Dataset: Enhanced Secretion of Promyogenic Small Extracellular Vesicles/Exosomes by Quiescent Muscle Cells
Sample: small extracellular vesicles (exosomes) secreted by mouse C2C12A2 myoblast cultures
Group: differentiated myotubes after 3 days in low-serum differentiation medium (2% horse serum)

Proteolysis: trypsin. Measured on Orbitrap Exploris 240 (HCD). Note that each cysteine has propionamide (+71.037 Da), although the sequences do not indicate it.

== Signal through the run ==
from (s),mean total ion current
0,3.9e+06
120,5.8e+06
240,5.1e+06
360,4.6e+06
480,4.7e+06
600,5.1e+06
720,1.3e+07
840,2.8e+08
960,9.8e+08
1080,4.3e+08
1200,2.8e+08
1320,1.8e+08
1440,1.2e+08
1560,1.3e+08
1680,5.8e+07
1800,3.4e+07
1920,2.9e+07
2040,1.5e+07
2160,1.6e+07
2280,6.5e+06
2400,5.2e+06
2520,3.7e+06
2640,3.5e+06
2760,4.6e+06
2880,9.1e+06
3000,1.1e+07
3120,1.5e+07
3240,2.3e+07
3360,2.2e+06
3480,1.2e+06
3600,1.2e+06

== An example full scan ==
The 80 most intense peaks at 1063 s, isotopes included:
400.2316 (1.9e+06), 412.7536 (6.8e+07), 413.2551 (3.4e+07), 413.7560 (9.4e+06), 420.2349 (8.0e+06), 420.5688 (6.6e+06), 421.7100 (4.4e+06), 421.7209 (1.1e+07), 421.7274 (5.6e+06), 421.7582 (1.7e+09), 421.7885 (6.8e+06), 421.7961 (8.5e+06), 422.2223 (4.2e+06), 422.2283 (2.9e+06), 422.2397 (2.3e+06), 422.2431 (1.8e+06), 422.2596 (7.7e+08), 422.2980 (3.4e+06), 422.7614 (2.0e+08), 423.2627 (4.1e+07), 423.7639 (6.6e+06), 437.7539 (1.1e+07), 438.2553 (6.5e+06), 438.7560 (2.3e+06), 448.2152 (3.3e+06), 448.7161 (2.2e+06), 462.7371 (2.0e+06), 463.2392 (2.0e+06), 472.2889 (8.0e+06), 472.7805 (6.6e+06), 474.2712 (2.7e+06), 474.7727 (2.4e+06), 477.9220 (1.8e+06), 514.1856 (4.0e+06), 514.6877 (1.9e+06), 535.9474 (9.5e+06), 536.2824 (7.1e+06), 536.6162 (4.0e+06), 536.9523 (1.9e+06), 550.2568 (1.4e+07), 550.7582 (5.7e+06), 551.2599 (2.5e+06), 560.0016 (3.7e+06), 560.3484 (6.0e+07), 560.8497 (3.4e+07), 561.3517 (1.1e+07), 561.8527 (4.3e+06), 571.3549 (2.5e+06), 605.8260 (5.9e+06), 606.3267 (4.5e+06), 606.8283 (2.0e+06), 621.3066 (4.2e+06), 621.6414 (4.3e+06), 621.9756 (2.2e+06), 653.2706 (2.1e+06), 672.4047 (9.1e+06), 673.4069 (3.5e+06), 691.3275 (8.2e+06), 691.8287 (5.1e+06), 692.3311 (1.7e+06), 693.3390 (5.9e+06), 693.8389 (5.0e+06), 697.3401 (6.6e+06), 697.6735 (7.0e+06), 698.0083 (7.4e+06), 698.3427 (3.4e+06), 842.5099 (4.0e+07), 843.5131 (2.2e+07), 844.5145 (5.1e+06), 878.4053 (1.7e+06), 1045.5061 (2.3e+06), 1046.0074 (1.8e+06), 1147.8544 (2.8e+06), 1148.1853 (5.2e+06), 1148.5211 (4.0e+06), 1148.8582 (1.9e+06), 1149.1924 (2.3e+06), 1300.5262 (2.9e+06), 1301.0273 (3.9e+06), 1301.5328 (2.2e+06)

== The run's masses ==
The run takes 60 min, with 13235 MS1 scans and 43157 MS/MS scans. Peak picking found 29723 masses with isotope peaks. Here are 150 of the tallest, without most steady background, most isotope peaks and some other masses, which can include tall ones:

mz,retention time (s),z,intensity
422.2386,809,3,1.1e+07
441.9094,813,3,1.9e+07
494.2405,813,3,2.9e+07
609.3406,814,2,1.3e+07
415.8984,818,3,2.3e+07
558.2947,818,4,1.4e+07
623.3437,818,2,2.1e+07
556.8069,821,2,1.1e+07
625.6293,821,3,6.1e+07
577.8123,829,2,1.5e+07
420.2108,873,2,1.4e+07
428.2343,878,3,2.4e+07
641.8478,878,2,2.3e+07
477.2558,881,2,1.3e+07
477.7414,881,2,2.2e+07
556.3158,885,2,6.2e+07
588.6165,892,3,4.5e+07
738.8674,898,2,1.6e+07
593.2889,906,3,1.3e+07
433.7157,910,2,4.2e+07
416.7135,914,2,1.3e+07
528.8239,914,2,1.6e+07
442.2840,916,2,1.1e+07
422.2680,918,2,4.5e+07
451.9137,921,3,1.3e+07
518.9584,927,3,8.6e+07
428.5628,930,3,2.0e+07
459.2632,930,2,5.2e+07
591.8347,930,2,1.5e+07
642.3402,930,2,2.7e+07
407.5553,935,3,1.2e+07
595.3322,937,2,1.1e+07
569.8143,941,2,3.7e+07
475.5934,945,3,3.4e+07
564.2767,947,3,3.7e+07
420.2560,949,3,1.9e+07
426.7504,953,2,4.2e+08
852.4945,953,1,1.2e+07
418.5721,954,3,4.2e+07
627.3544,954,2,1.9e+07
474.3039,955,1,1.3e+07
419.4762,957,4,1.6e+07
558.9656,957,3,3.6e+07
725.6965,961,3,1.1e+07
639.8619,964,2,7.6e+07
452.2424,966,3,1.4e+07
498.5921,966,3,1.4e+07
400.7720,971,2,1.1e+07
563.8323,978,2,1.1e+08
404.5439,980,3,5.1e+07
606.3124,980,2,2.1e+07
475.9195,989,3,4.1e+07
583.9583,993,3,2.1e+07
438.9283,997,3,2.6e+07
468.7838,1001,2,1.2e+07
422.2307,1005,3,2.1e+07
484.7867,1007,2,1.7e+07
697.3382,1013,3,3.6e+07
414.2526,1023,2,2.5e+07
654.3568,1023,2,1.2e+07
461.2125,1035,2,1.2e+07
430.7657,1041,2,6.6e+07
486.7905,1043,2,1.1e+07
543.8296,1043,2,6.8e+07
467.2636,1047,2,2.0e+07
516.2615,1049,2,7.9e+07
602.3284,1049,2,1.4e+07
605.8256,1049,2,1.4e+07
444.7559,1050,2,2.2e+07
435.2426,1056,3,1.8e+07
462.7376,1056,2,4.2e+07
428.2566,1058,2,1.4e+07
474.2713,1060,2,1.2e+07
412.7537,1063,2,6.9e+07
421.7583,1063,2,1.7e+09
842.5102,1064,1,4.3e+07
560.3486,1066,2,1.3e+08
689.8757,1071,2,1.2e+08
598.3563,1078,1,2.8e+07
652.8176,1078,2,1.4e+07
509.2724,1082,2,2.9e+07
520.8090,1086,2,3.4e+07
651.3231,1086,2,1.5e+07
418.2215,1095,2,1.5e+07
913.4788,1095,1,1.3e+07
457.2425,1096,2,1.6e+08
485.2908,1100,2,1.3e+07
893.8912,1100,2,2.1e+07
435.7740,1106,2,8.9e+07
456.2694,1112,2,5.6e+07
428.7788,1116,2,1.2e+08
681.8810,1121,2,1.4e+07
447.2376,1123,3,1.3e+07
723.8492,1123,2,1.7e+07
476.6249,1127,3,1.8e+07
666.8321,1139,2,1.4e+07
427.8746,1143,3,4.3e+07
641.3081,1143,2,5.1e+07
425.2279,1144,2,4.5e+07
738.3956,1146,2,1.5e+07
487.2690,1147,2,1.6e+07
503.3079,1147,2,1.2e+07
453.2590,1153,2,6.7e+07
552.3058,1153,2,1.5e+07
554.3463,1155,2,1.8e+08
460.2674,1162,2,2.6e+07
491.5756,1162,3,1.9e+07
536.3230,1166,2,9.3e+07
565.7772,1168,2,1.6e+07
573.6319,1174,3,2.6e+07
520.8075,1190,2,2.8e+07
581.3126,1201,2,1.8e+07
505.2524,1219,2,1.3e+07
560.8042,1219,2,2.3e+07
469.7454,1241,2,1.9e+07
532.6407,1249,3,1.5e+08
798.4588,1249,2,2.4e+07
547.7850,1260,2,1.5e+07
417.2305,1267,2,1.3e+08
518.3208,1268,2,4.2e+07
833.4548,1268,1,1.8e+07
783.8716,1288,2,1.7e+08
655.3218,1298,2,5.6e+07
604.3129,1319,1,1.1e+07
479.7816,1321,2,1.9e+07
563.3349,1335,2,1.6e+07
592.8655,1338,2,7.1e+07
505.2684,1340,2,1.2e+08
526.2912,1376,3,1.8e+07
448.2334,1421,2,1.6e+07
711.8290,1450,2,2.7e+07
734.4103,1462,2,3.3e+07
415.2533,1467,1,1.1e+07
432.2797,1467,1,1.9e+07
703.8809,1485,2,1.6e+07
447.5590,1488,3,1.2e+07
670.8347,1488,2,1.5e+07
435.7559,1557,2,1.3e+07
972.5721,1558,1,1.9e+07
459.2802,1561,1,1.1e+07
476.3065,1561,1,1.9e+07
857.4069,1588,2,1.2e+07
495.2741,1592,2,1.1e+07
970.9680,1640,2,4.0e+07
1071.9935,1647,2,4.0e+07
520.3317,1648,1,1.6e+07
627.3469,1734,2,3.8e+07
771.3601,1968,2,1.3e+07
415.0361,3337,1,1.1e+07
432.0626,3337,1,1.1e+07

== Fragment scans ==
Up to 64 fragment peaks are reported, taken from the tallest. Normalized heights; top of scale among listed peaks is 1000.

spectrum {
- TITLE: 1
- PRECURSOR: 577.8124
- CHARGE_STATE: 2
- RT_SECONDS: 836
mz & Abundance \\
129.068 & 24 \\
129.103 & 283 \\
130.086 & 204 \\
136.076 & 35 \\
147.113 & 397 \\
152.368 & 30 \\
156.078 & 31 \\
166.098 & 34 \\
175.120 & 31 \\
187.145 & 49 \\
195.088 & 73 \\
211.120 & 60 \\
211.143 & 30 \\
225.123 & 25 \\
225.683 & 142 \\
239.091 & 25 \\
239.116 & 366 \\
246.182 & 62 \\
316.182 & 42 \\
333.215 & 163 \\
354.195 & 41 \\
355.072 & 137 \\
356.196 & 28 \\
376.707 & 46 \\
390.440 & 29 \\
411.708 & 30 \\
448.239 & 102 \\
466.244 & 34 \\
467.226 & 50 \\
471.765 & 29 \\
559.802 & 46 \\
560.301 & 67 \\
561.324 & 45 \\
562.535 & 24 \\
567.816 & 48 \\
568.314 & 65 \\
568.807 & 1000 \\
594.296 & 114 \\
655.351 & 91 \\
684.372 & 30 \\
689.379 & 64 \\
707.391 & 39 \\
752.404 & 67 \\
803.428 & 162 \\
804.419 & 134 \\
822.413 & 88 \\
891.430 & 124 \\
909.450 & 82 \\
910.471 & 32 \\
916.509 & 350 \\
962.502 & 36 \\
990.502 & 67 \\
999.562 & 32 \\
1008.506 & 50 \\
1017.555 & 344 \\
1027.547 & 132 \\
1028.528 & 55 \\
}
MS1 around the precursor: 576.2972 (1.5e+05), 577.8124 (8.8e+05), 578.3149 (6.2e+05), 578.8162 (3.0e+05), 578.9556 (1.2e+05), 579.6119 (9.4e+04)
Candidates, best first:
#1 HTLNQIDSVK, probability 0.99
Annotated peaks: 147.113 y1 | 246.182 y2 | 333.215 y3 | 448.239 y4 | 561.324 y5 | 689.379 y6 | 803.428 y7 | 916.509 y8 | 1017.555 y9 | 239.116 b2 | 466.244 b4 | 594.296 b5 | 707.391 b6 | 354.195 b6²⁺ | 822.413 b7 | 411.708 b7²⁺ | 909.450 b8 | 1008.506 b9 | 129.103 y1-H2O | 130.086 y1-NH3 | 316.182 y3-NH3 | 999.562 y9-H2O | 891.430 b8-H2O | 990.502 b9-H2O | 211.120 a2 | 568.807 precursor-H2O²⁺ | 356.196 internal LNQ

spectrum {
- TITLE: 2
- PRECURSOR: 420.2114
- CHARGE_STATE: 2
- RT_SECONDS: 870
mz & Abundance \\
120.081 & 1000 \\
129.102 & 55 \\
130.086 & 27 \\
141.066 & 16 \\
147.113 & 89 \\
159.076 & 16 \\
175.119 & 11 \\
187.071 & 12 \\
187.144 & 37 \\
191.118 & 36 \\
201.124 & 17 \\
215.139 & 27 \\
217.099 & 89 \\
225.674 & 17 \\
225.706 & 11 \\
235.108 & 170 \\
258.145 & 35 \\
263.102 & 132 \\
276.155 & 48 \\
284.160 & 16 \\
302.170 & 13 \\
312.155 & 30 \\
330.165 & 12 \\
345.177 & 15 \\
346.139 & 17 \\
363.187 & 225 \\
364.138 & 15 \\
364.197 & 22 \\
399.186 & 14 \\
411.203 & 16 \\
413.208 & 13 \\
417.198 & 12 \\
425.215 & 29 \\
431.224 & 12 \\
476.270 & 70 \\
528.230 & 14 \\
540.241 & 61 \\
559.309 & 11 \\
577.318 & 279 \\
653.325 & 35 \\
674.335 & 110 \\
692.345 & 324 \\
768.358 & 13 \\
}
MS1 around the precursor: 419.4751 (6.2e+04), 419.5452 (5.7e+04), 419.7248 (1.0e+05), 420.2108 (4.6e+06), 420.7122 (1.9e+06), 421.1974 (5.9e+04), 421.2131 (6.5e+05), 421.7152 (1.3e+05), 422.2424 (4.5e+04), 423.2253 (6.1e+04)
Candidates, best first:
#1 FDTISEK, probability 0.99
Annotated peaks: 147.113 y1 | 276.155 y2 | 363.187 y3 | 476.270 y4 | 577.318 y5 | 692.345 y6 | 263.102 b2 | 129.102 y1-H2O | 130.086 y1-NH3 | 258.145 y2-H2O | 345.177 y3-H2O | 559.309 y5-H2O | 674.335 y6-H2O | 346.139 b3-H2O | 235.108 a2 | 411.203 precursor-H2O²⁺ | 187.144 internal TI-CO | 201.124 internal IS | 215.139 internal TI | 284.160 internal TIS-H2O | 302.170 internal TIS | 312.155 internal DTI-H2O | 330.165 internal DTI | 417.198 internal DTIS | 120.081 imm F

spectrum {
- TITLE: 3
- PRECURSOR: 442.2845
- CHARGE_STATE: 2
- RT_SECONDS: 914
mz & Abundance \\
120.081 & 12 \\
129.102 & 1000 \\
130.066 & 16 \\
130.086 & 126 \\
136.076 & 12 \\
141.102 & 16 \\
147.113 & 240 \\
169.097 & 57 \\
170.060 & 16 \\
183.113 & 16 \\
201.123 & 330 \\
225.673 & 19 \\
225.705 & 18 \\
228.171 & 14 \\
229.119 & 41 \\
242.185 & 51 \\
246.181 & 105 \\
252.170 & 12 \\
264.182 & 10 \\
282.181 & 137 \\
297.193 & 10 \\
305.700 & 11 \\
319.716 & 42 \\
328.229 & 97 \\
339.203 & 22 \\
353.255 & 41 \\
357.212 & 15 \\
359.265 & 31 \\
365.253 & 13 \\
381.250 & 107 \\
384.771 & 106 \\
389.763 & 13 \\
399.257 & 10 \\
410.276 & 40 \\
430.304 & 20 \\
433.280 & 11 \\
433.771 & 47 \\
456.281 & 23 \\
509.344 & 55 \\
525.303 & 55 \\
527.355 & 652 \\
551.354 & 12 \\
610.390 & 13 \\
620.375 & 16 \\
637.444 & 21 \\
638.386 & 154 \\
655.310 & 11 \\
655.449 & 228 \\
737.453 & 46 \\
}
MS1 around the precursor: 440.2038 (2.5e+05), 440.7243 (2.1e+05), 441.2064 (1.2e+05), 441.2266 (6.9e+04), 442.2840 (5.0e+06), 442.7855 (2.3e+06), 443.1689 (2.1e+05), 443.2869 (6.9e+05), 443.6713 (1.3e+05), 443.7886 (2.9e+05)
Candidates, best first:
#1 DLKPAIVK, probability 0.99
Annotated peaks: 147.113 y1 | 246.181 y2 | 359.265 y3 | 430.304 y4 | 527.355 y5 | 264.182 y5²⁺ | 655.449 y6 | 328.229 y6²⁺ | 384.771 y7²⁺ | 229.119 b2 | 357.212 b3 | 525.303 b5 | 638.386 b6 | 737.453 b7 | 129.102 y1-H2O | 130.086 y1-NH3 | 228.171 y2-H2O | 319.716 y6-NH3²⁺ | 339.203 b3-H2O | 620.375 b6-H2O | 201.123 a2 | 610.390 a6 | 433.280 precursor-H2O²⁺ | 433.771 precursor-NH3²⁺ | 141.102 internal PA-CO | 169.097 internal PA | 242.185 internal LK | 282.181 internal PAI | 297.193 internal KPA | 381.250 internal PAIV | 410.276 internal LKPA

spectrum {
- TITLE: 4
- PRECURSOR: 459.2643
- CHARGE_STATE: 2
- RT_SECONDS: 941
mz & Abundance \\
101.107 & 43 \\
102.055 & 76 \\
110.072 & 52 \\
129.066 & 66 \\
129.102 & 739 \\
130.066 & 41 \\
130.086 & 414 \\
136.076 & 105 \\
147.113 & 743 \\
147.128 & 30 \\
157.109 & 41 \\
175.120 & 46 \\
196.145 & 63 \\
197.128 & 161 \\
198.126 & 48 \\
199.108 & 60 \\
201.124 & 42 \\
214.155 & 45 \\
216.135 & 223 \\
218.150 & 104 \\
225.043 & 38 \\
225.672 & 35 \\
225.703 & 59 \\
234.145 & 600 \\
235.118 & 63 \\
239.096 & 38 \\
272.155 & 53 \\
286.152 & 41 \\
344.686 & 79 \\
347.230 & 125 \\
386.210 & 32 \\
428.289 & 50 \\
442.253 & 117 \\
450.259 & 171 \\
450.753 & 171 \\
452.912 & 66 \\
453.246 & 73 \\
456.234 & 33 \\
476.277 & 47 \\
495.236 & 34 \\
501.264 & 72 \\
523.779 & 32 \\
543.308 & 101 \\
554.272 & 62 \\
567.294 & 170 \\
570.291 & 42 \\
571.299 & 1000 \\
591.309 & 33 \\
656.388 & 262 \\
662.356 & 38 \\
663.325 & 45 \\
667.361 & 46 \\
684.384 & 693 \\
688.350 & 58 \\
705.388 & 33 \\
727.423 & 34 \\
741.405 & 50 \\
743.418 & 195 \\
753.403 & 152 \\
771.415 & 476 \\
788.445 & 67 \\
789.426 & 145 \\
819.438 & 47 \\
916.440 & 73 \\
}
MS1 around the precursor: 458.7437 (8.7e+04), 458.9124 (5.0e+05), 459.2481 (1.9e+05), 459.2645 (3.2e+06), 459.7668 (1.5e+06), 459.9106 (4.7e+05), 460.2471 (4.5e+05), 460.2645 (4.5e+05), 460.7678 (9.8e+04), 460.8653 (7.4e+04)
Candidates, best first:
#1 RVWELSK, probability 0.99
Annotated peaks: 147.113 y1 | 234.145 y2 | 347.230 y3 | 476.277 y4 | 662.356 y5 | 442.253 b3 | 571.299 b4 | 286.152 b4²⁺ | 684.384 b5 | 771.415 b6 | 386.210 b6²⁺ | 129.102 y1-H2O | 130.086 y1-NH3 | 216.135 y2-H2O | 743.418 y6-H2O | 554.272 b4-NH3 | 667.361 b5-NH3 | 753.403 b6-H2O | 543.308 a4 | 656.388 a5 | 450.259 precursor-H2O²⁺ | 450.753 precursor-NH3²⁺ | 201.124 internal LS | 101.107 imm K | 102.055 imm E

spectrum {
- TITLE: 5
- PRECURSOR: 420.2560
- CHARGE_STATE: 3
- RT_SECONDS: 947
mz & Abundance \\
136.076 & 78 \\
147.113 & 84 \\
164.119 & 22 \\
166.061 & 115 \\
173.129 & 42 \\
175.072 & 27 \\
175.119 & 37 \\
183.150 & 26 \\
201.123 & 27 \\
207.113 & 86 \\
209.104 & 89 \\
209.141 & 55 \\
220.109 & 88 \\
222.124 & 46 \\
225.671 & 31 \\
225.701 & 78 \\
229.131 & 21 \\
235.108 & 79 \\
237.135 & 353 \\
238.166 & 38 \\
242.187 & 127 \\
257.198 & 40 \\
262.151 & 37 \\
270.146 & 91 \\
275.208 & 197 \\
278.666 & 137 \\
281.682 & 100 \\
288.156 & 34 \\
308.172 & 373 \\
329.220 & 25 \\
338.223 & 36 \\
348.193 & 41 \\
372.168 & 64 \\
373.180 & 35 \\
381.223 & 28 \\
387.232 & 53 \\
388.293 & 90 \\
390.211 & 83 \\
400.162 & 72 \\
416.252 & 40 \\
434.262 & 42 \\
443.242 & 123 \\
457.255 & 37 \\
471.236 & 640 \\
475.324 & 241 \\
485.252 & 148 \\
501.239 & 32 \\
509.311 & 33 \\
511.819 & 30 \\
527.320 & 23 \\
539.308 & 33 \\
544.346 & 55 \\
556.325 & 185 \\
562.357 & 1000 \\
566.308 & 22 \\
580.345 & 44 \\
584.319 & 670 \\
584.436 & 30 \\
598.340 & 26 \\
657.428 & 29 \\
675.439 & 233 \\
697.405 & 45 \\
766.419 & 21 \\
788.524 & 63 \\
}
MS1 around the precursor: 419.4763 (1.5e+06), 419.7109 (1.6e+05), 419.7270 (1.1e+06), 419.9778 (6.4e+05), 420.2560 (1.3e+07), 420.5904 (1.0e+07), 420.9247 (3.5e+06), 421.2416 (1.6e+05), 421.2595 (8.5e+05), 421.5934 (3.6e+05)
Candidates, best first:
#1 VHAYIISSLKK, probability 0.99
Annotated peaks: 147.113 y1 | 275.208 y2 | 388.293 y3 | 475.324 y4 | 238.166 y4²⁺ | 562.357 y5 | 281.682 y5²⁺ | 675.439 y6 | 338.223 y6²⁺ | 788.524 y7 | 511.819 y9²⁺ | 580.345 y10²⁺ | 387.232 y10³⁺ | 237.135 b2 | 308.172 b3 | 471.236 b4 | 584.319 b5 | 697.405 b6 | 257.198 y2-H2O | 544.346 y5-H2O | 657.428 y6-H2O | 329.220 y6-H2O²⁺ | 566.308 b5-H2O | 766.419 b7-H2O | 209.141 a2 | 443.242 a4 | 556.325 a5 | 173.129 internal IS-CO | 175.072 internal SS | 201.123 internal IS | 207.113 internal AY-CO | 209.104 internal HA | 235.108 internal AY | 242.187 internal LK | 270.146 internal ISS-H2O | 288.156 internal ISS | 348.193 internal AYI | 372.168 internal HAY | 416.252 internal SSLK | 485.252 internal HAYI | 136.076 imm Y

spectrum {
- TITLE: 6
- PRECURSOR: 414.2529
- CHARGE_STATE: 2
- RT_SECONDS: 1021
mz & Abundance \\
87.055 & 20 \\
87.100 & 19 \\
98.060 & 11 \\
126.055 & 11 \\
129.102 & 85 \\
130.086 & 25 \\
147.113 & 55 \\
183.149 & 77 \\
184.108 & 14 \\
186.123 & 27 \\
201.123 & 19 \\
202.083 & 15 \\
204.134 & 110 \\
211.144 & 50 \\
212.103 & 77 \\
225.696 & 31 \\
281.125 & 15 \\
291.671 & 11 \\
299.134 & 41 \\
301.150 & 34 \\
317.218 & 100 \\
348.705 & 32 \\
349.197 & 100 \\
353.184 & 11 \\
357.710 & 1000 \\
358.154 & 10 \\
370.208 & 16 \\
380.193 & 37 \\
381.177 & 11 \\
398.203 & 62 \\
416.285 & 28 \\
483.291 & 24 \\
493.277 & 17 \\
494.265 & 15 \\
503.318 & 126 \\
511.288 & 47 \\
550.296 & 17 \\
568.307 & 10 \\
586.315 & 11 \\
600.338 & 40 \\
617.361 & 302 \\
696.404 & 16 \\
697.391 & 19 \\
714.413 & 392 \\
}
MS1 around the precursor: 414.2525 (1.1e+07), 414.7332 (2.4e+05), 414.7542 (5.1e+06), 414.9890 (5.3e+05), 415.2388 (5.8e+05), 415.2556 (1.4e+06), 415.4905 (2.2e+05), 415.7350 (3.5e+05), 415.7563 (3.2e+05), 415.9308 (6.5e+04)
Candidates, best first:
#1 LPNSVLGK, probability 0.99
Annotated peaks: 147.113 y1 | 204.134 y2 | 317.218 y3 | 416.285 y4 | 503.318 y5 | 617.361 y6 | 714.413 y7 | 357.710 y7²⁺ | 211.144 b2 | 511.288 b5 | 129.102 y1-H2O | 130.086 y1-NH3 | 186.123 y2-H2O | 600.338 y6-NH3 | 696.404 y7-H2O | 697.391 y7-NH3 | 348.705 y7-H2O²⁺ | 349.197 y7-NH3²⁺ | 493.277 b5-H2O | 494.265 b5-NH3 | 183.149 a2 | 483.291 a5 | 184.108 internal PN-CO | 202.083 internal NS | 212.103 internal PN | 281.125 internal PNS-H2O | 299.134 internal PNS | 301.150 internal NSV | 398.203 internal PNSV | 568.307 internal PNSVLG | 87.055 imm N

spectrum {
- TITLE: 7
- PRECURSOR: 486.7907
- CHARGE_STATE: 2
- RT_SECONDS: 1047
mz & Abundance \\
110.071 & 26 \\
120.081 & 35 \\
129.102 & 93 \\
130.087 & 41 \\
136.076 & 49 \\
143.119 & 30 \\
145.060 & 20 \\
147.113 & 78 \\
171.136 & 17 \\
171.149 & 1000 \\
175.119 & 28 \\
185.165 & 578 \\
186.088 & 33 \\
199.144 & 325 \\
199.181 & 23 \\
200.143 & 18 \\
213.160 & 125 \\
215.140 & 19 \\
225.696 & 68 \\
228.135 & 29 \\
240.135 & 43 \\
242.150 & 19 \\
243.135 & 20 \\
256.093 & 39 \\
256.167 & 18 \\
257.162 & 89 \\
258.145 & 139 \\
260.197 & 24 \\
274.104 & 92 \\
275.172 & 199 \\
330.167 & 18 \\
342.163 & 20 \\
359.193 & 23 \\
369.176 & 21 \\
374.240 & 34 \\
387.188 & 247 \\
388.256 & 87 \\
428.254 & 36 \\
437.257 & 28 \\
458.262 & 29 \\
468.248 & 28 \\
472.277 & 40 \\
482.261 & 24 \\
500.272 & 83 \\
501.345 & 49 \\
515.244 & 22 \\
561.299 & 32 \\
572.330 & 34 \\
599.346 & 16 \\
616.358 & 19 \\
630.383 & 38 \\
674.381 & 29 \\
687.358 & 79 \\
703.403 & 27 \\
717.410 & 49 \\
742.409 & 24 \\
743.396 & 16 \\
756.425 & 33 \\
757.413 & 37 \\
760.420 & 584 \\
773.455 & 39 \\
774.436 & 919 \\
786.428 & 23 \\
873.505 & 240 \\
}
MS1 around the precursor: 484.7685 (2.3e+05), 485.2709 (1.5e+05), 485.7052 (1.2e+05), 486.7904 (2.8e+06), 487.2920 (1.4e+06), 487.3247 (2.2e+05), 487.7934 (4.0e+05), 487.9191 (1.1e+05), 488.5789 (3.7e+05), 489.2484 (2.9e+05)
Candidates, best first:
#1 VVGSELIQK, probability 0.98
Annotated peaks: 147.113 y1 | 275.172 y2 | 388.256 y3 | 501.345 y4 | 630.383 y5 | 717.410 y6 | 774.436 y7 | 873.505 y8 | 437.257 y8²⁺ | 199.144 b2 | 256.167 b3 | 129.102 y1-H2O | 130.087 y1-NH3 | 257.162 y2-H2O | 258.145 y2-NH3 | 756.425 y7-H2O | 757.413 y7-NH3 | 428.254 y8-H2O²⁺ | 171.149 a2 | 145.060 internal GS | 215.140 internal EL-CO | 242.150 internal IQ | 243.135 internal EL | 256.093 internal GSE-H2O | 274.104 internal GSE | 330.167 internal SEL | 387.188 internal GSEL

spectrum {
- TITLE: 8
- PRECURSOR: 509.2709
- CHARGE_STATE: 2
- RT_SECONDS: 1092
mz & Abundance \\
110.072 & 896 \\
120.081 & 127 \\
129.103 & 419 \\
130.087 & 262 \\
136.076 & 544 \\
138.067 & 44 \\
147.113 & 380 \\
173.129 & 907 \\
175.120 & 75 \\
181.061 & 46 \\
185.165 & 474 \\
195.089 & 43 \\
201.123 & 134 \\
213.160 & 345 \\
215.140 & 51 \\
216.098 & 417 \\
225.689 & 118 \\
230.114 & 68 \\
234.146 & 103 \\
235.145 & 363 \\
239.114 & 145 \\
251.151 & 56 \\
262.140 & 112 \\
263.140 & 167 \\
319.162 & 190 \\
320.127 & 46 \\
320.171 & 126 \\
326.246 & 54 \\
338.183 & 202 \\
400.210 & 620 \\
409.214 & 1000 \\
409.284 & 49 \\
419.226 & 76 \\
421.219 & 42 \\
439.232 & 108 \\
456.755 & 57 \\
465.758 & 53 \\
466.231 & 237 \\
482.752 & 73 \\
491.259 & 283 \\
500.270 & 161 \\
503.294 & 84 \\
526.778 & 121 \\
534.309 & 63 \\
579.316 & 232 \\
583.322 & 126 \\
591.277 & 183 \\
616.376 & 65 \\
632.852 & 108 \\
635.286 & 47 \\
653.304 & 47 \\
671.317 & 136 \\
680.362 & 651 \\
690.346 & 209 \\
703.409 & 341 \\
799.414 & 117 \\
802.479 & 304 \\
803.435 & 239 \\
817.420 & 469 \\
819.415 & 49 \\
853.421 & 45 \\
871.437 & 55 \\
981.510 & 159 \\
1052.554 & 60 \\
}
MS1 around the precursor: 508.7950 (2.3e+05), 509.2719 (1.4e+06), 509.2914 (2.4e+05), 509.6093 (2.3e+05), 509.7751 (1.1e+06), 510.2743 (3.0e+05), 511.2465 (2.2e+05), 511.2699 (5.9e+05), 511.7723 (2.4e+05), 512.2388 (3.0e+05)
Candidates, best first:
#1 SLHTLFGDK, probability 0.99
Annotated peaks: 147.113 y1 | 262.140 y2 | 319.162 y3 | 466.231 y4 | 579.316 y5 | 680.362 y6 | 817.420 y7 | 409.214 y7²⁺ | 465.758 y8²⁺ | 201.123 b2 | 338.183 b3 | 439.232 b4 | 871.437 b8 | 129.103 y1-H2O | 130.087 y1-NH3 | 799.414 y7-H2O | 400.210 y7-H2O²⁺ | 456.755 y8-H2O²⁺ | 320.171 b3-H2O | 421.219 b4-H2O | 534.309 b5-H2O | 853.421 b8-H2O | 173.129 a2 | 500.270 precursor-H2O²⁺ | 215.140 internal TL | 239.114 internal HT | 251.151 internal LH | 320.127 internal FGD | 419.226 internal TLFG | 110.072 imm H | 120.081 imm F

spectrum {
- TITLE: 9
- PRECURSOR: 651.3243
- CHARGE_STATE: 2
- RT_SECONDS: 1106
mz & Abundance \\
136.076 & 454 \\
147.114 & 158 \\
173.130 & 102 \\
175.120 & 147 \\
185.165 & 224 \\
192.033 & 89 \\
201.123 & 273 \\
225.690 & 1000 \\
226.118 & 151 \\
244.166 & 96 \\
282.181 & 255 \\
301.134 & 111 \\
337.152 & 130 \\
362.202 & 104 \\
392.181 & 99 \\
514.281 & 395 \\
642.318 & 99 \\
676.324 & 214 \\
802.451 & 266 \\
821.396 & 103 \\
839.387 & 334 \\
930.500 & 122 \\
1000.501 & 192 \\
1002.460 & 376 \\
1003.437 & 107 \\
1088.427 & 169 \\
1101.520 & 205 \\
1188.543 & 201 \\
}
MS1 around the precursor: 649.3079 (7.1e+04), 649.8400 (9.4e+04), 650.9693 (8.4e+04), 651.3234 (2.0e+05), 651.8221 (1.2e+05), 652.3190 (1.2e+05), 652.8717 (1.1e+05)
Candidates, best first:
#1 ISVYYNEATGGK, probability 0.99
Annotated peaks: 147.114 y1 | 362.202 y4 | 676.324 y7 | 839.387 y8 | 1002.460 y9 | 1101.520 y10 | 1188.543 y11 | 201.123 b2 | 282.181 b3-H2O | 173.130 a2 | 642.318 precursor-H2O²⁺ | 136.076 imm Y

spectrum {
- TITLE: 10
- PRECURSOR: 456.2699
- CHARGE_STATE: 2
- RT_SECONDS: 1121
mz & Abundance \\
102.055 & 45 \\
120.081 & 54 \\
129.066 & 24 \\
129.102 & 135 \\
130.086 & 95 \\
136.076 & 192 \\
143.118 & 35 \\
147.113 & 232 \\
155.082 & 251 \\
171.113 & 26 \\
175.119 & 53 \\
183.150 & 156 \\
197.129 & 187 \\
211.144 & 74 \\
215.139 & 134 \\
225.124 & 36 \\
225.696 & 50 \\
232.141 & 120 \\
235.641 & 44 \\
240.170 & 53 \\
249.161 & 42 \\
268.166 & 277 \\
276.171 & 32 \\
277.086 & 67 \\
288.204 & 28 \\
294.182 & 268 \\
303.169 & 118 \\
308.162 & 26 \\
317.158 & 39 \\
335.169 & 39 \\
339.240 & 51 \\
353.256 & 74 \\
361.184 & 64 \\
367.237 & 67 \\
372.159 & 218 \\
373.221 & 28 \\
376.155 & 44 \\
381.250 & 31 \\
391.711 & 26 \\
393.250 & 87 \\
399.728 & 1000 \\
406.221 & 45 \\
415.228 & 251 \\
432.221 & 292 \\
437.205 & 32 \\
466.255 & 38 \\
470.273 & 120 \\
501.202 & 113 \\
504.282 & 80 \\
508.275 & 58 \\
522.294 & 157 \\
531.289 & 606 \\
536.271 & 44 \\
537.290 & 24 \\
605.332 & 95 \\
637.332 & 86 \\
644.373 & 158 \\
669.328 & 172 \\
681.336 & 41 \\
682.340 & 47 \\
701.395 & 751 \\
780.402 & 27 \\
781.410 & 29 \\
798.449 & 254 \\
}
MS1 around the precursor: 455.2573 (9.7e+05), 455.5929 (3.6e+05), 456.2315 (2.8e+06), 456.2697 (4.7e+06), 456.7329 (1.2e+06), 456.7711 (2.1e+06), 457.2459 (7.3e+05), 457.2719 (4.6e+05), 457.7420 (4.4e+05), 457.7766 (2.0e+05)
Candidates, best first:
#1 LPGIVAEGR, probability 0.99
Annotated peaks: 175.119 y1 | 232.141 y2 | 361.184 y3 | 432.221 y4 | 531.289 y5 | 644.373 y6 | 701.395 y7 | 798.449 y8 | 399.728 y8²⁺ | 211.144 b2 | 268.166 b3 | 381.250 b4 | 183.150 a2 | 240.170 a3 | 353.256 a4 | 143.118 internal GI-CO | 155.082 internal PG | 171.113 internal GI | 367.237 internal PGIV | 102.055 imm E
Probable second peptide in the scan: HPPSVYVLPPTR (3+), giving 373.221 y3 | 470.273 y4 | 681.336 b6 | 780.402 b7

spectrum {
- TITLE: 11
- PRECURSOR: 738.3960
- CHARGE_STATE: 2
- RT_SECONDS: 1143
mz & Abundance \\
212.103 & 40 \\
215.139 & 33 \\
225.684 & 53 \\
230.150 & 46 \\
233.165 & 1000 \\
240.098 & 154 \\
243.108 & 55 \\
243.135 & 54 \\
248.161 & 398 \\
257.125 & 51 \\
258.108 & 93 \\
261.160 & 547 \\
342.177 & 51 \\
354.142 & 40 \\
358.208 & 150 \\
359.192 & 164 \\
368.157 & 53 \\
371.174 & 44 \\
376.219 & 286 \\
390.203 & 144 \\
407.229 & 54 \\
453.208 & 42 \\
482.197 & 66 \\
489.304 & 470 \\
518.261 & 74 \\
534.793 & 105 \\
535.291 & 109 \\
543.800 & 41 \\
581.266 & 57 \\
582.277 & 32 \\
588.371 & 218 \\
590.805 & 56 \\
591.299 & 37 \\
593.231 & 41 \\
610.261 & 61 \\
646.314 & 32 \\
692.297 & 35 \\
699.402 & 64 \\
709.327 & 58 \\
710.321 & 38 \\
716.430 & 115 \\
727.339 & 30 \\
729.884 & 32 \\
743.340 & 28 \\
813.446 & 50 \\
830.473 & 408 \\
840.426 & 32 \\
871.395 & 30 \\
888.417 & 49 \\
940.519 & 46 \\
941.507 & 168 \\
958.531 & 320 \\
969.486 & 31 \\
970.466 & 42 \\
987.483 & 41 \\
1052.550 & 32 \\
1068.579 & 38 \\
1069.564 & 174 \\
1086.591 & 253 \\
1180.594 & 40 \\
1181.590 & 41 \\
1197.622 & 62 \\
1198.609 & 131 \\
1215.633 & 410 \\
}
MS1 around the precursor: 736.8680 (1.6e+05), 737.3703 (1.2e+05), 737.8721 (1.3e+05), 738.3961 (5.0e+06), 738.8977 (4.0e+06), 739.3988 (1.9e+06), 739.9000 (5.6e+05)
Candidates, best first:
#1 FLEQQNQVLQTK, probability 0.99
Annotated peaks: 248.161 y2 | 376.219 y3 | 489.304 y4 | 588.371 y5 | 716.430 y6 | 830.473 y7 | 958.531 y8 | 1086.591 y9 | 543.800 y9²⁺ | 1215.633 y10 | 261.160 b2 | 390.203 b3 | 518.261 b4 | 646.314 b5 | 888.417 b7 | 987.483 b8 | 230.150 y2-H2O | 358.208 y3-H2O | 359.192 y3-NH3 | 699.402 y6-NH3 | 813.446 y7-NH3 | 407.229 y7-NH3²⁺ | 940.519 y8-H2O | 941.507 y8-NH3 | 1068.579 y9-H2O | 1069.564 y9-NH3 | 534.793 y9-H2O²⁺ | 1197.622 y10-H2O | 1198.609 y10-NH3 | 743.340 b6-NH3 | 871.395 b7-NH3 | 969.486 b8-H2O | 970.466 b8-NH3 | 233.165 a2 | 729.884 precursor-NH3²⁺ | 215.139 internal LE-CO | 240.098 internal EQ-H2O | 243.108 internal QN | 243.135 internal LE | 257.125 internal QQ | 258.108 internal EQ | 342.177 internal NQV | 535.291 y9-H2O²⁺ isotope

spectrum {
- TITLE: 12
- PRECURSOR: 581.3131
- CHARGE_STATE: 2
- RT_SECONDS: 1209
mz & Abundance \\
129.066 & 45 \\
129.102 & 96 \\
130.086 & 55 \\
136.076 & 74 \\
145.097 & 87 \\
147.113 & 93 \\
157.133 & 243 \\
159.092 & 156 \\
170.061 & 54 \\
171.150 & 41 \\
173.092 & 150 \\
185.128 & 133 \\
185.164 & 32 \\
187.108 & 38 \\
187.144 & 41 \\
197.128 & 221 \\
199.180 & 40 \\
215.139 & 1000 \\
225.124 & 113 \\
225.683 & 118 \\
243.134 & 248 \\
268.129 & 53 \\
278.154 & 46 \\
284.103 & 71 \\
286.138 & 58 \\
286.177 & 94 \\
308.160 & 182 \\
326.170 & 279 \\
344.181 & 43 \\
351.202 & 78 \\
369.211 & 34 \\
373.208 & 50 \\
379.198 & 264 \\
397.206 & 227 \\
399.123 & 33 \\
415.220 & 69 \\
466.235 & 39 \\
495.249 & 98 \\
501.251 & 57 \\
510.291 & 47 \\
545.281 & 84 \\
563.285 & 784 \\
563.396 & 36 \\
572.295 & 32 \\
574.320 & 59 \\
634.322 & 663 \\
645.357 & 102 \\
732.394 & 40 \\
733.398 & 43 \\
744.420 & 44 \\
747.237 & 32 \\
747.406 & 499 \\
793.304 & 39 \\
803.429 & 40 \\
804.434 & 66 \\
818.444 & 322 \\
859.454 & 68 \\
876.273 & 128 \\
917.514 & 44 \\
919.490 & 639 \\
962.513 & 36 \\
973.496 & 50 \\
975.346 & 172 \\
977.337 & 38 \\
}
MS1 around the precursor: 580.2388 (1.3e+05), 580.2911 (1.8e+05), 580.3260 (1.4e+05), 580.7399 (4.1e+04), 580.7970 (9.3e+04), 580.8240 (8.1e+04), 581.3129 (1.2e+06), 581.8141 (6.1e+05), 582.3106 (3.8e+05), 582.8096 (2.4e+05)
Candidates, best first:
#1 EITALAPSTMK, probability 0.99
Annotated peaks: 147.113 y1 | 278.154 y2 | 379.198 y3 | 466.235 y4 | 563.285 y5 | 634.322 y6 | 747.406 y7 | 818.444 y8 | 919.490 y9 | 243.134 b2 | 344.181 b3 | 415.220 b4 | 129.102 y1-H2O | 130.086 y1-NH3 | 225.124 b2-H2O | 326.170 b3-H2O | 397.206 b4-H2O | 510.291 b5-H2O | 215.139 a2 | 145.097 internal TA-CO | 157.133 internal AL-CO | 173.092 internal TA | 185.128 internal AL | 268.129 internal PST-H2O | 286.138 internal PST | 286.177 internal ITA | 369.211 internal LAPS

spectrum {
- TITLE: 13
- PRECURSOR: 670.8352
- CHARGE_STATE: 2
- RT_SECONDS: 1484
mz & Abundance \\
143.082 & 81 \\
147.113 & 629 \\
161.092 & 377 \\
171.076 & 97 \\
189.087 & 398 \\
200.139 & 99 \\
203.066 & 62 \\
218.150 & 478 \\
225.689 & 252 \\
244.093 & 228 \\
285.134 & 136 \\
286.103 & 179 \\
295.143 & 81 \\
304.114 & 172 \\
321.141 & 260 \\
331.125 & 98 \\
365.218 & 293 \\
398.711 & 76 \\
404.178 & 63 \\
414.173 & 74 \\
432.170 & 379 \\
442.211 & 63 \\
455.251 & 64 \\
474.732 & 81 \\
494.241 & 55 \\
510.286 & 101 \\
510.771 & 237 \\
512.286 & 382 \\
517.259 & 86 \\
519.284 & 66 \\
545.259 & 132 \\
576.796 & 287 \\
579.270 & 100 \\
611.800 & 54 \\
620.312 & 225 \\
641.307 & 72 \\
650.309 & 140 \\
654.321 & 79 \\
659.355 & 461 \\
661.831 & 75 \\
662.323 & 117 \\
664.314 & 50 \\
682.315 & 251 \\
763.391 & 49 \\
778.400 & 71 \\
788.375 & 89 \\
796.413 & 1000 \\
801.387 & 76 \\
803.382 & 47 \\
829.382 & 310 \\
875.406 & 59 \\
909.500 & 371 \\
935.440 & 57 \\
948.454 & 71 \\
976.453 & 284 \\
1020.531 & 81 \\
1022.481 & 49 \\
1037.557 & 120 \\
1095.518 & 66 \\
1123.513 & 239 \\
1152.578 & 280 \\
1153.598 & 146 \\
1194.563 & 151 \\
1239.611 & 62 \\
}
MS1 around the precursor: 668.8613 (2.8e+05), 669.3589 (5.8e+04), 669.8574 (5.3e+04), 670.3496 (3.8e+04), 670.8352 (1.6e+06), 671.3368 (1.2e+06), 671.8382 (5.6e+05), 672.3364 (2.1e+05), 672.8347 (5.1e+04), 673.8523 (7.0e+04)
Candidates, best first:
#1 TSDQIHFFFAK, probability 0.99
Annotated peaks: 147.113 y1 | 218.150 y2 | 365.218 y3 | 512.286 y4 | 659.355 y5 | 796.413 y6 | 398.711 y6²⁺ | 909.500 y7 | 455.251 y7²⁺ | 1037.557 y8 | 519.284 y8²⁺ | 1152.578 y9 | 576.796 y9²⁺ | 1239.611 y10 | 620.312 y10²⁺ | 189.087 b2 | 304.114 b3 | 432.170 b4 | 545.259 b5 | 682.315 b6 | 829.382 b7 | 976.453 b8 | 1123.513 b9 | 1194.563 b10 | 200.139 y2-H2O | 1020.531 y8-NH3 | 510.771 y8-NH3²⁺ | 611.800 y10-NH3²⁺ | 171.076 b2-H2O | 286.103 b3-H2O | 161.092 a2 | 404.178 a4 | 517.259 a5 | 654.321 a6 | 801.387 a7 | 948.454 a8 | 661.831 precursor-H2O²⁺ | 662.323 precursor-NH3²⁺ | 203.066 internal SD | 244.093 internal DQ | 285.134 internal HF | 295.143 internal FF | 331.125 internal SDQ | 442.211 internal FFF | 579.270 internal HFFF

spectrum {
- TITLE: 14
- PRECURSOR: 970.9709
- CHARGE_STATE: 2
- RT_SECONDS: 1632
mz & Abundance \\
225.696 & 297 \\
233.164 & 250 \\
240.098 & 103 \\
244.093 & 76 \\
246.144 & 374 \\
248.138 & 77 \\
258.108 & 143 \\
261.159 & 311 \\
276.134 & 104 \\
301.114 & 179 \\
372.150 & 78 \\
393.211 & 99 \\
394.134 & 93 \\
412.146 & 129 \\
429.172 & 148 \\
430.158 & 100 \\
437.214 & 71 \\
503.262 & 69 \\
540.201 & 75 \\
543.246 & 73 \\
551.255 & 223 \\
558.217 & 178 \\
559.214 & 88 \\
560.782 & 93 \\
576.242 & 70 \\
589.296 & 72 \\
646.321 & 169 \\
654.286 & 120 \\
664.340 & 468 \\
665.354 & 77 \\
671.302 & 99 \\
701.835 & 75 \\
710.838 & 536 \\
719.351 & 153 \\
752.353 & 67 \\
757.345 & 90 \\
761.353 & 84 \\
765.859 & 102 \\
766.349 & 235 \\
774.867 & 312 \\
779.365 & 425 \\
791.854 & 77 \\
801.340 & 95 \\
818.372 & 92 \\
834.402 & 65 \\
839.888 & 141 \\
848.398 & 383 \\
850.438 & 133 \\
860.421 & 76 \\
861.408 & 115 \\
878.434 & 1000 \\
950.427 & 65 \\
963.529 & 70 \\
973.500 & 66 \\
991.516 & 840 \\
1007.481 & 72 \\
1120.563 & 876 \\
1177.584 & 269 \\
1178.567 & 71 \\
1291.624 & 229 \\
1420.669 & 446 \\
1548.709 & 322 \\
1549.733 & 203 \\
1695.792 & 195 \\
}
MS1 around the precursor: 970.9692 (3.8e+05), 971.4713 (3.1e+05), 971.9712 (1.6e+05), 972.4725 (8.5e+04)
Candidates, best first:
#1 LGEHNIDVLEGNEQFIN, probability 0.99
Annotated peaks: 246.144 y2 | 393.211 y3 | 950.427 y8 | 437.214 b4 | 551.255 b5 | 664.340 b6 | 779.365 b7 | 878.434 b8 | 991.516 b9 | 1120.563 b10 | 560.782 b10²⁺ | 1177.584 b11 | 589.296 b11²⁺ | 1291.624 b12 | 646.321 b12²⁺ | 1420.669 b13 | 710.838 b13²⁺ | 1548.709 b14 | 774.867 b14²⁺ | 1695.792 b15 | 848.398 b15²⁺ | 503.262 y4-H2O | 761.353 b7-H2O | 860.421 b8-H2O | 861.408 b8-NH3 | 973.500 b9-H2O | 701.835 b13-H2O²⁺ | 765.859 b14-H2O²⁺ | 766.349 b14-NH3²⁺ | 839.888 b15-NH3²⁺ | 850.438 a8 | 963.529 a9 | 233.164 internal FI-CO | 240.098 internal EQ-H2O | 244.093 internal NE | 248.138 internal QF-CO | 258.108 internal EQ | 261.159 internal FI | 276.134 internal QF | 301.114 internal EGN | 372.150 internal NEQ | 429.172 internal GNEQ | 430.158 internal EGNE

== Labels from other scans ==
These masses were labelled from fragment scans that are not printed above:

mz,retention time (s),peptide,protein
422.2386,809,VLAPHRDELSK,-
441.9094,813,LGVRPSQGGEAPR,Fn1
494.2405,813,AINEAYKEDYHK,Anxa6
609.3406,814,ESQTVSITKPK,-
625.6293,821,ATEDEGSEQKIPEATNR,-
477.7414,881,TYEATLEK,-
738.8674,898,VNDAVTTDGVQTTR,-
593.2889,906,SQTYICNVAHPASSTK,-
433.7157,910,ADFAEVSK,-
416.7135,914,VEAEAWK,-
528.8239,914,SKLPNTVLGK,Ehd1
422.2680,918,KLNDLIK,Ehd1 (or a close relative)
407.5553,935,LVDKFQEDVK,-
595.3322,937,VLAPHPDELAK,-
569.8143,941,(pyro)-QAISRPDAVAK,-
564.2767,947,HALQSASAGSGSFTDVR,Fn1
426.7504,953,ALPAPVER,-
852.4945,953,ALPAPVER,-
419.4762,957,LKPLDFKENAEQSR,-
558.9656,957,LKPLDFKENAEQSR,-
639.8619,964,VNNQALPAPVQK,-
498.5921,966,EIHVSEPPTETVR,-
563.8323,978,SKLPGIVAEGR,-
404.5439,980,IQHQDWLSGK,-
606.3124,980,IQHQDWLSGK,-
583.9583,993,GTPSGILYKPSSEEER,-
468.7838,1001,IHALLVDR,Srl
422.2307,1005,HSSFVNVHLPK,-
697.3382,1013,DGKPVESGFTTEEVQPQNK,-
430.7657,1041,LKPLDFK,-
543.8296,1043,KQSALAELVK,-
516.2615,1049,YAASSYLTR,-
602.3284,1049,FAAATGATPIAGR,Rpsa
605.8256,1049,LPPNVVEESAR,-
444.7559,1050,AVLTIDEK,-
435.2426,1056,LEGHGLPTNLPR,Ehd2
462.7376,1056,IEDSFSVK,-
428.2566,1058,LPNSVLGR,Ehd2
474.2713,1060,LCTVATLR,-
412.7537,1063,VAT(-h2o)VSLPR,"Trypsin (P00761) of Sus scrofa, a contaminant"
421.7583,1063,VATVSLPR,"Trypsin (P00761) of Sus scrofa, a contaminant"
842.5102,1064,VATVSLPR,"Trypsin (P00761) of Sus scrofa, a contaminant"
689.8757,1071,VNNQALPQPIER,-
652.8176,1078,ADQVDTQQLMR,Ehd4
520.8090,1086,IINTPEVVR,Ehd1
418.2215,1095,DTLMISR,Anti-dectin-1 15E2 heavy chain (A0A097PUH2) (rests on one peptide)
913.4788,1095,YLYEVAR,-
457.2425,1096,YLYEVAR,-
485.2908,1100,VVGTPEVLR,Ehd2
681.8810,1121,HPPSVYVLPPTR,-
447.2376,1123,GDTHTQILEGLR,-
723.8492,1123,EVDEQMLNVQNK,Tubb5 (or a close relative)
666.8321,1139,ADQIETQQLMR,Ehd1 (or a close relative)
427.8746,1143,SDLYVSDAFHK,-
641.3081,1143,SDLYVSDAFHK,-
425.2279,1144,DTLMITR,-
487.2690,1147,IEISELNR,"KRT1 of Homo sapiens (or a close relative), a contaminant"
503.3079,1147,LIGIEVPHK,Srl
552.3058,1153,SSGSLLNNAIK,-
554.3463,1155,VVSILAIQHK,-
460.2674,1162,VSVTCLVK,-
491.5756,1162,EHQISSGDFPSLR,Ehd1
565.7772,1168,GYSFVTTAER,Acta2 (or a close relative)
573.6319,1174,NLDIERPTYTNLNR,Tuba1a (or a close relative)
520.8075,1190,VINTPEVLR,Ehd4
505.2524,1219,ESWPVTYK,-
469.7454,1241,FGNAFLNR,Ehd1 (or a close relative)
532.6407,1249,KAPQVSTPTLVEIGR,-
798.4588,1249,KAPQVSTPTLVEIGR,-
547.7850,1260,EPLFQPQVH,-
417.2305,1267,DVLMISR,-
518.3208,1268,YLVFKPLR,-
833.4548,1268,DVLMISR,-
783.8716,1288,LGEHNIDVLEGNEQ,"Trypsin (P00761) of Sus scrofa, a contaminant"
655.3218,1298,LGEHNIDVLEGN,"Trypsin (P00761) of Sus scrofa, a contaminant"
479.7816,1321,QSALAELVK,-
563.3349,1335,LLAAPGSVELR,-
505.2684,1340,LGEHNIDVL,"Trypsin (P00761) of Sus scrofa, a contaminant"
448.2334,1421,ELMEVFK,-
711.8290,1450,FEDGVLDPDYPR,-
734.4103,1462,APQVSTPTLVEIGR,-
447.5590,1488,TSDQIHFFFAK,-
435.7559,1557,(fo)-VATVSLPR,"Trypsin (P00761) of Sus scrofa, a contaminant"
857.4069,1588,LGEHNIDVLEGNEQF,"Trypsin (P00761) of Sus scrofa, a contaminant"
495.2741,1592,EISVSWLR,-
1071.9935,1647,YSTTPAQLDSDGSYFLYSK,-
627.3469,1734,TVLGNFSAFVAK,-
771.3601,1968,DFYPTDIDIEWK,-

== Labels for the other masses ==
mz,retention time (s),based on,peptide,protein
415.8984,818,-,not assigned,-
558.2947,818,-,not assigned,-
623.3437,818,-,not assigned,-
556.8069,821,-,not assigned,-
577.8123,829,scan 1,HTLNQIDSVK,"AHSG of Bos taurus, a contaminant"
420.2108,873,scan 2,FDTISEK,-
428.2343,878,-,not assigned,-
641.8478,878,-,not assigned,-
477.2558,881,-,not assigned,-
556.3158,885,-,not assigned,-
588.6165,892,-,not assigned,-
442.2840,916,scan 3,DLKPAIVK,-
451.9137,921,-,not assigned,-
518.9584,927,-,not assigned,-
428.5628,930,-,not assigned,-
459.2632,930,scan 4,RVWELSK,-
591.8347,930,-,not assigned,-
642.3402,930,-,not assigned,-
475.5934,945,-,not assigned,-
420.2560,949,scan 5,VHAYIISSLKK,Ehd1 (or a close relative)
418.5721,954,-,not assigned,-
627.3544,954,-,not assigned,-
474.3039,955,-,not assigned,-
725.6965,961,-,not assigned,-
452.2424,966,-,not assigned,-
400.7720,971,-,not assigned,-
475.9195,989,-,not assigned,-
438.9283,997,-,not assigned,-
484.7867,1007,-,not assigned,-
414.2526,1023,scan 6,LPNSVLGK,Ehd4 (or a close relative)
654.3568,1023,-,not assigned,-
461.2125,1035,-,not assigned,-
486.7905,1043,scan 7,VVGSELIQK,Psmc1
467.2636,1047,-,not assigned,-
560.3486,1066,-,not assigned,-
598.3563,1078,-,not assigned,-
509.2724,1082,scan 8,SLHTLFGDK,-
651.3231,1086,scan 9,ISVYYNEATGGK,Tubb5
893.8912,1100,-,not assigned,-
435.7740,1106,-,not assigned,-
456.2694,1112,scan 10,LPGIVAEGR,-
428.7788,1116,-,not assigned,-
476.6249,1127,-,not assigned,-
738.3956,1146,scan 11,FLEQQNQVLQTK,"KRT1 of Homo sapiens (or a close relative), a contaminant"
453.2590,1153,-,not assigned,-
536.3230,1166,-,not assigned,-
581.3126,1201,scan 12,EITALAPSTMK,Acta2 (or a close relative)
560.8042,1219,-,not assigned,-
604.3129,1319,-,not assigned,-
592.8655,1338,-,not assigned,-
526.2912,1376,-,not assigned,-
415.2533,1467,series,"likely an ethoxylated polymer, one of a series 44.026 Da apart in neutral mass",-
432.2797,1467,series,"likely an ethoxylated polymer, one of a series 44.026 Da apart in neutral mass",-
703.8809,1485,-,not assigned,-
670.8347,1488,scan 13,TSDQIHFFFAK,-
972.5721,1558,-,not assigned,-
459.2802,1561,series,"likely an ethoxylated polymer, one of a series 44.026 Da apart in neutral mass",-
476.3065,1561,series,"likely an ethoxylated polymer, one of a series 44.026 Da apart in neutral mass",-
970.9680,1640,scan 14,LGEHNIDVLEGNEQFIN,"Trypsin (P00761) of Sus scrofa, a contaminant"
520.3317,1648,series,"likely an ethoxylated polymer, one of a series 44.026 Da apart in neutral mass",-
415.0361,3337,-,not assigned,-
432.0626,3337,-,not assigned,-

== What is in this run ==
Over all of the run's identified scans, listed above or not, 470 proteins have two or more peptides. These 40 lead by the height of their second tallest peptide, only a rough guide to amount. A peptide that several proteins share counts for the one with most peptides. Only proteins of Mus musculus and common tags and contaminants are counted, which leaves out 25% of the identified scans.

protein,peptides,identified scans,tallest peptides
"Trypsin (P00761, Sus scrofa), a common contaminant",18,90,1.7e+09 1.7e+08 1.2e+08
"EH domain-containing protein 1 (Ehd1, Q9WVK4)",48,175,4.5e+07 3.4e+07 1.9e+07
"EH domain-containing protein 4 (Ehd4, Q9EQP2)",31,126,2.8e+07 2.5e+07 1.4e+07
"Tubulin alpha-1A chain (Tuba1a, P68369) (or a close relative)",20,72,2.6e+07 2.1e+07 8.2e+06
"Fibronectin (Fn1, P11276)",72,159,3.7e+07 1.9e+07 9.0e+06
"Tubulin beta-5 chain (Tubb5, P99024)",26,108,1.9e+07 1.7e+07 1.5e+07
"Keratin, type II cytoskeletal 1 (KRT1, P04264, Homo sapiens), a common contaminant",36,83,2.6e+07 1.6e+07 1.5e+07
"Actin, aortic smooth muscle (Acta2, P62737) (or a close relative)",17,53,1.8e+07 1.6e+07 1.0e+07
"Annexin A6 (Anxa6, P14824)",51,123,2.9e+07 1.4e+07 8.2e+06
"EH domain-containing protein 2 (Ehd2, Q8BH64)",27,79,1.8e+07 1.4e+07 1.3e+07
"Sarcalumenin (Srl, Q7TQ48)",27,81,1.2e+07 1.2e+07 8.7e+06
"Keratin, type I cytoskeletal 10 (KRT10, P13645, Homo sapiens), a common contaminant",29,59,1.1e+07 1.0e+07 9.6e+06
"Tenascin (Tnc, Q80YX1)",46,78,7.7e+06 7.3e+06 5.7e+06
"Actin, cytoplasmic 2 (Actg1, P63260) (or a close relative)",7,32,1.1e+07 7.3e+06 4.7e+06
"Transitional endoplasmic reticulum ATPase (Vcp, Q01853)",33,90,8.9e+06 7.1e+06 6.9e+06
"Small ribosomal subunit protein uS2 (Rpsa, P14206)",11,15,1.4e+07 6.4e+06 1.6e+06
"Histone H3.3 (H3-3a, P84244) (or a close relative)",3,4,1.0e+07 6.1e+06 1.9e+06
"Nidogen-2 (Nid2, O88322)",23,43,6.7e+06 5.9e+06 3.7e+06
"Aspartyl aminopeptidase (Dnpep, Q9Z2W0)",13,37,7.6e+06 5.8e+06 5.6e+06
"26S proteasome regulatory subunit 4 (Psmc1, P62192)",19,39,1.1e+07 5.2e+06 3.9e+06
"Tubulin beta-6 chain (Tubb6, Q922F4)",9,33,6.3e+06 4.9e+06 4.1e+06
"Large ribosomal subunit protein uL4 (Rpl4, Q9D8E6)",17,31,9.4e+06 4.9e+06 4.8e+06
"Albumin (ALB, P02769, Bos taurus), a common contaminant",13,28,5.4e+06 4.9e+06 3.8e+06
"Vitronectin (Vtn, P29788)",11,28,4.9e+06 4.8e+06 2.3e+06
"Alpha-enolase (Eno1, P17182)",15,23,6.5e+06 4.8e+06 2.9e+06
"Tubulin beta-2B chain (Tubb2b, Q9CWF2)",4,20,1.1e+07 4.8e+06 2.4e+06
"Keratin, type II cytoskeletal 2 epidermal (KRT2, P35908, Homo sapiens), a common contaminant",20,36,4.3e+06 4.3e+06 3.3e+06
"Ubiquitin-ribosomal protein eS31 fusion protein (Rps27a, P62983) (or a close relative)",4,11,5.5e+06 4.3e+06 3.3e+06
"Prostacyclin synthase (Ptgis, O35074)",21,48,4.2e+06 4.1e+06 2.7e+06
"Heat shock cognate 71 kDa protein (Hspa8, P63017)",26,80,5.8e+06 3.8e+06 2.8e+06
"Basement membrane-specific heparan sulfate proteoglycan core protein (Hspg2, Q05793)",49,95,4.0e+06 3.5e+06 3.4e+06
"Lactadherin (Mfge8, P21956)",18,39,4.7e+06 3.5e+06 2.7e+06
"Protein kinase C and casein kinase substrate in neurons protein 2 (Pacsin2, Q9WVE8)",12,22,5.4e+06 3.5e+06 2.8e+06
"Tumor susceptibility gene 101 protein (Tsg101, Q61187)",12,22,4.6e+06 3.3e+06 1.9e+06
"Keratin, type I cytoskeletal 9 (KRT9, P35527, Homo sapiens), a common contaminant",23,45,6.0e+06 3.2e+06 1.8e+06
"26S proteasome regulatory subunit 6B (Psmc4, P54775)",11,14,3.8e+06 3.2e+06 2.2e+06
"Collagen alpha-1(I) chain (Col1a1, P11087)",31,44,3.4e+06 2.9e+06 2.2e+06
"T-complex protein 1 subunit gamma (Cct3, P80318)",20,35,3.0e+06 2.9e+06 2.1e+06
"Prosaposin (Psap, Q61207)",7,8,3.1e+06 2.8e+06 5.1e+05
"EGF-like repeat and discoidin I-like domain-containing protein 3 (Edil3, O35474)",15,30,2.8e+06 2.7e+06 2.5e+06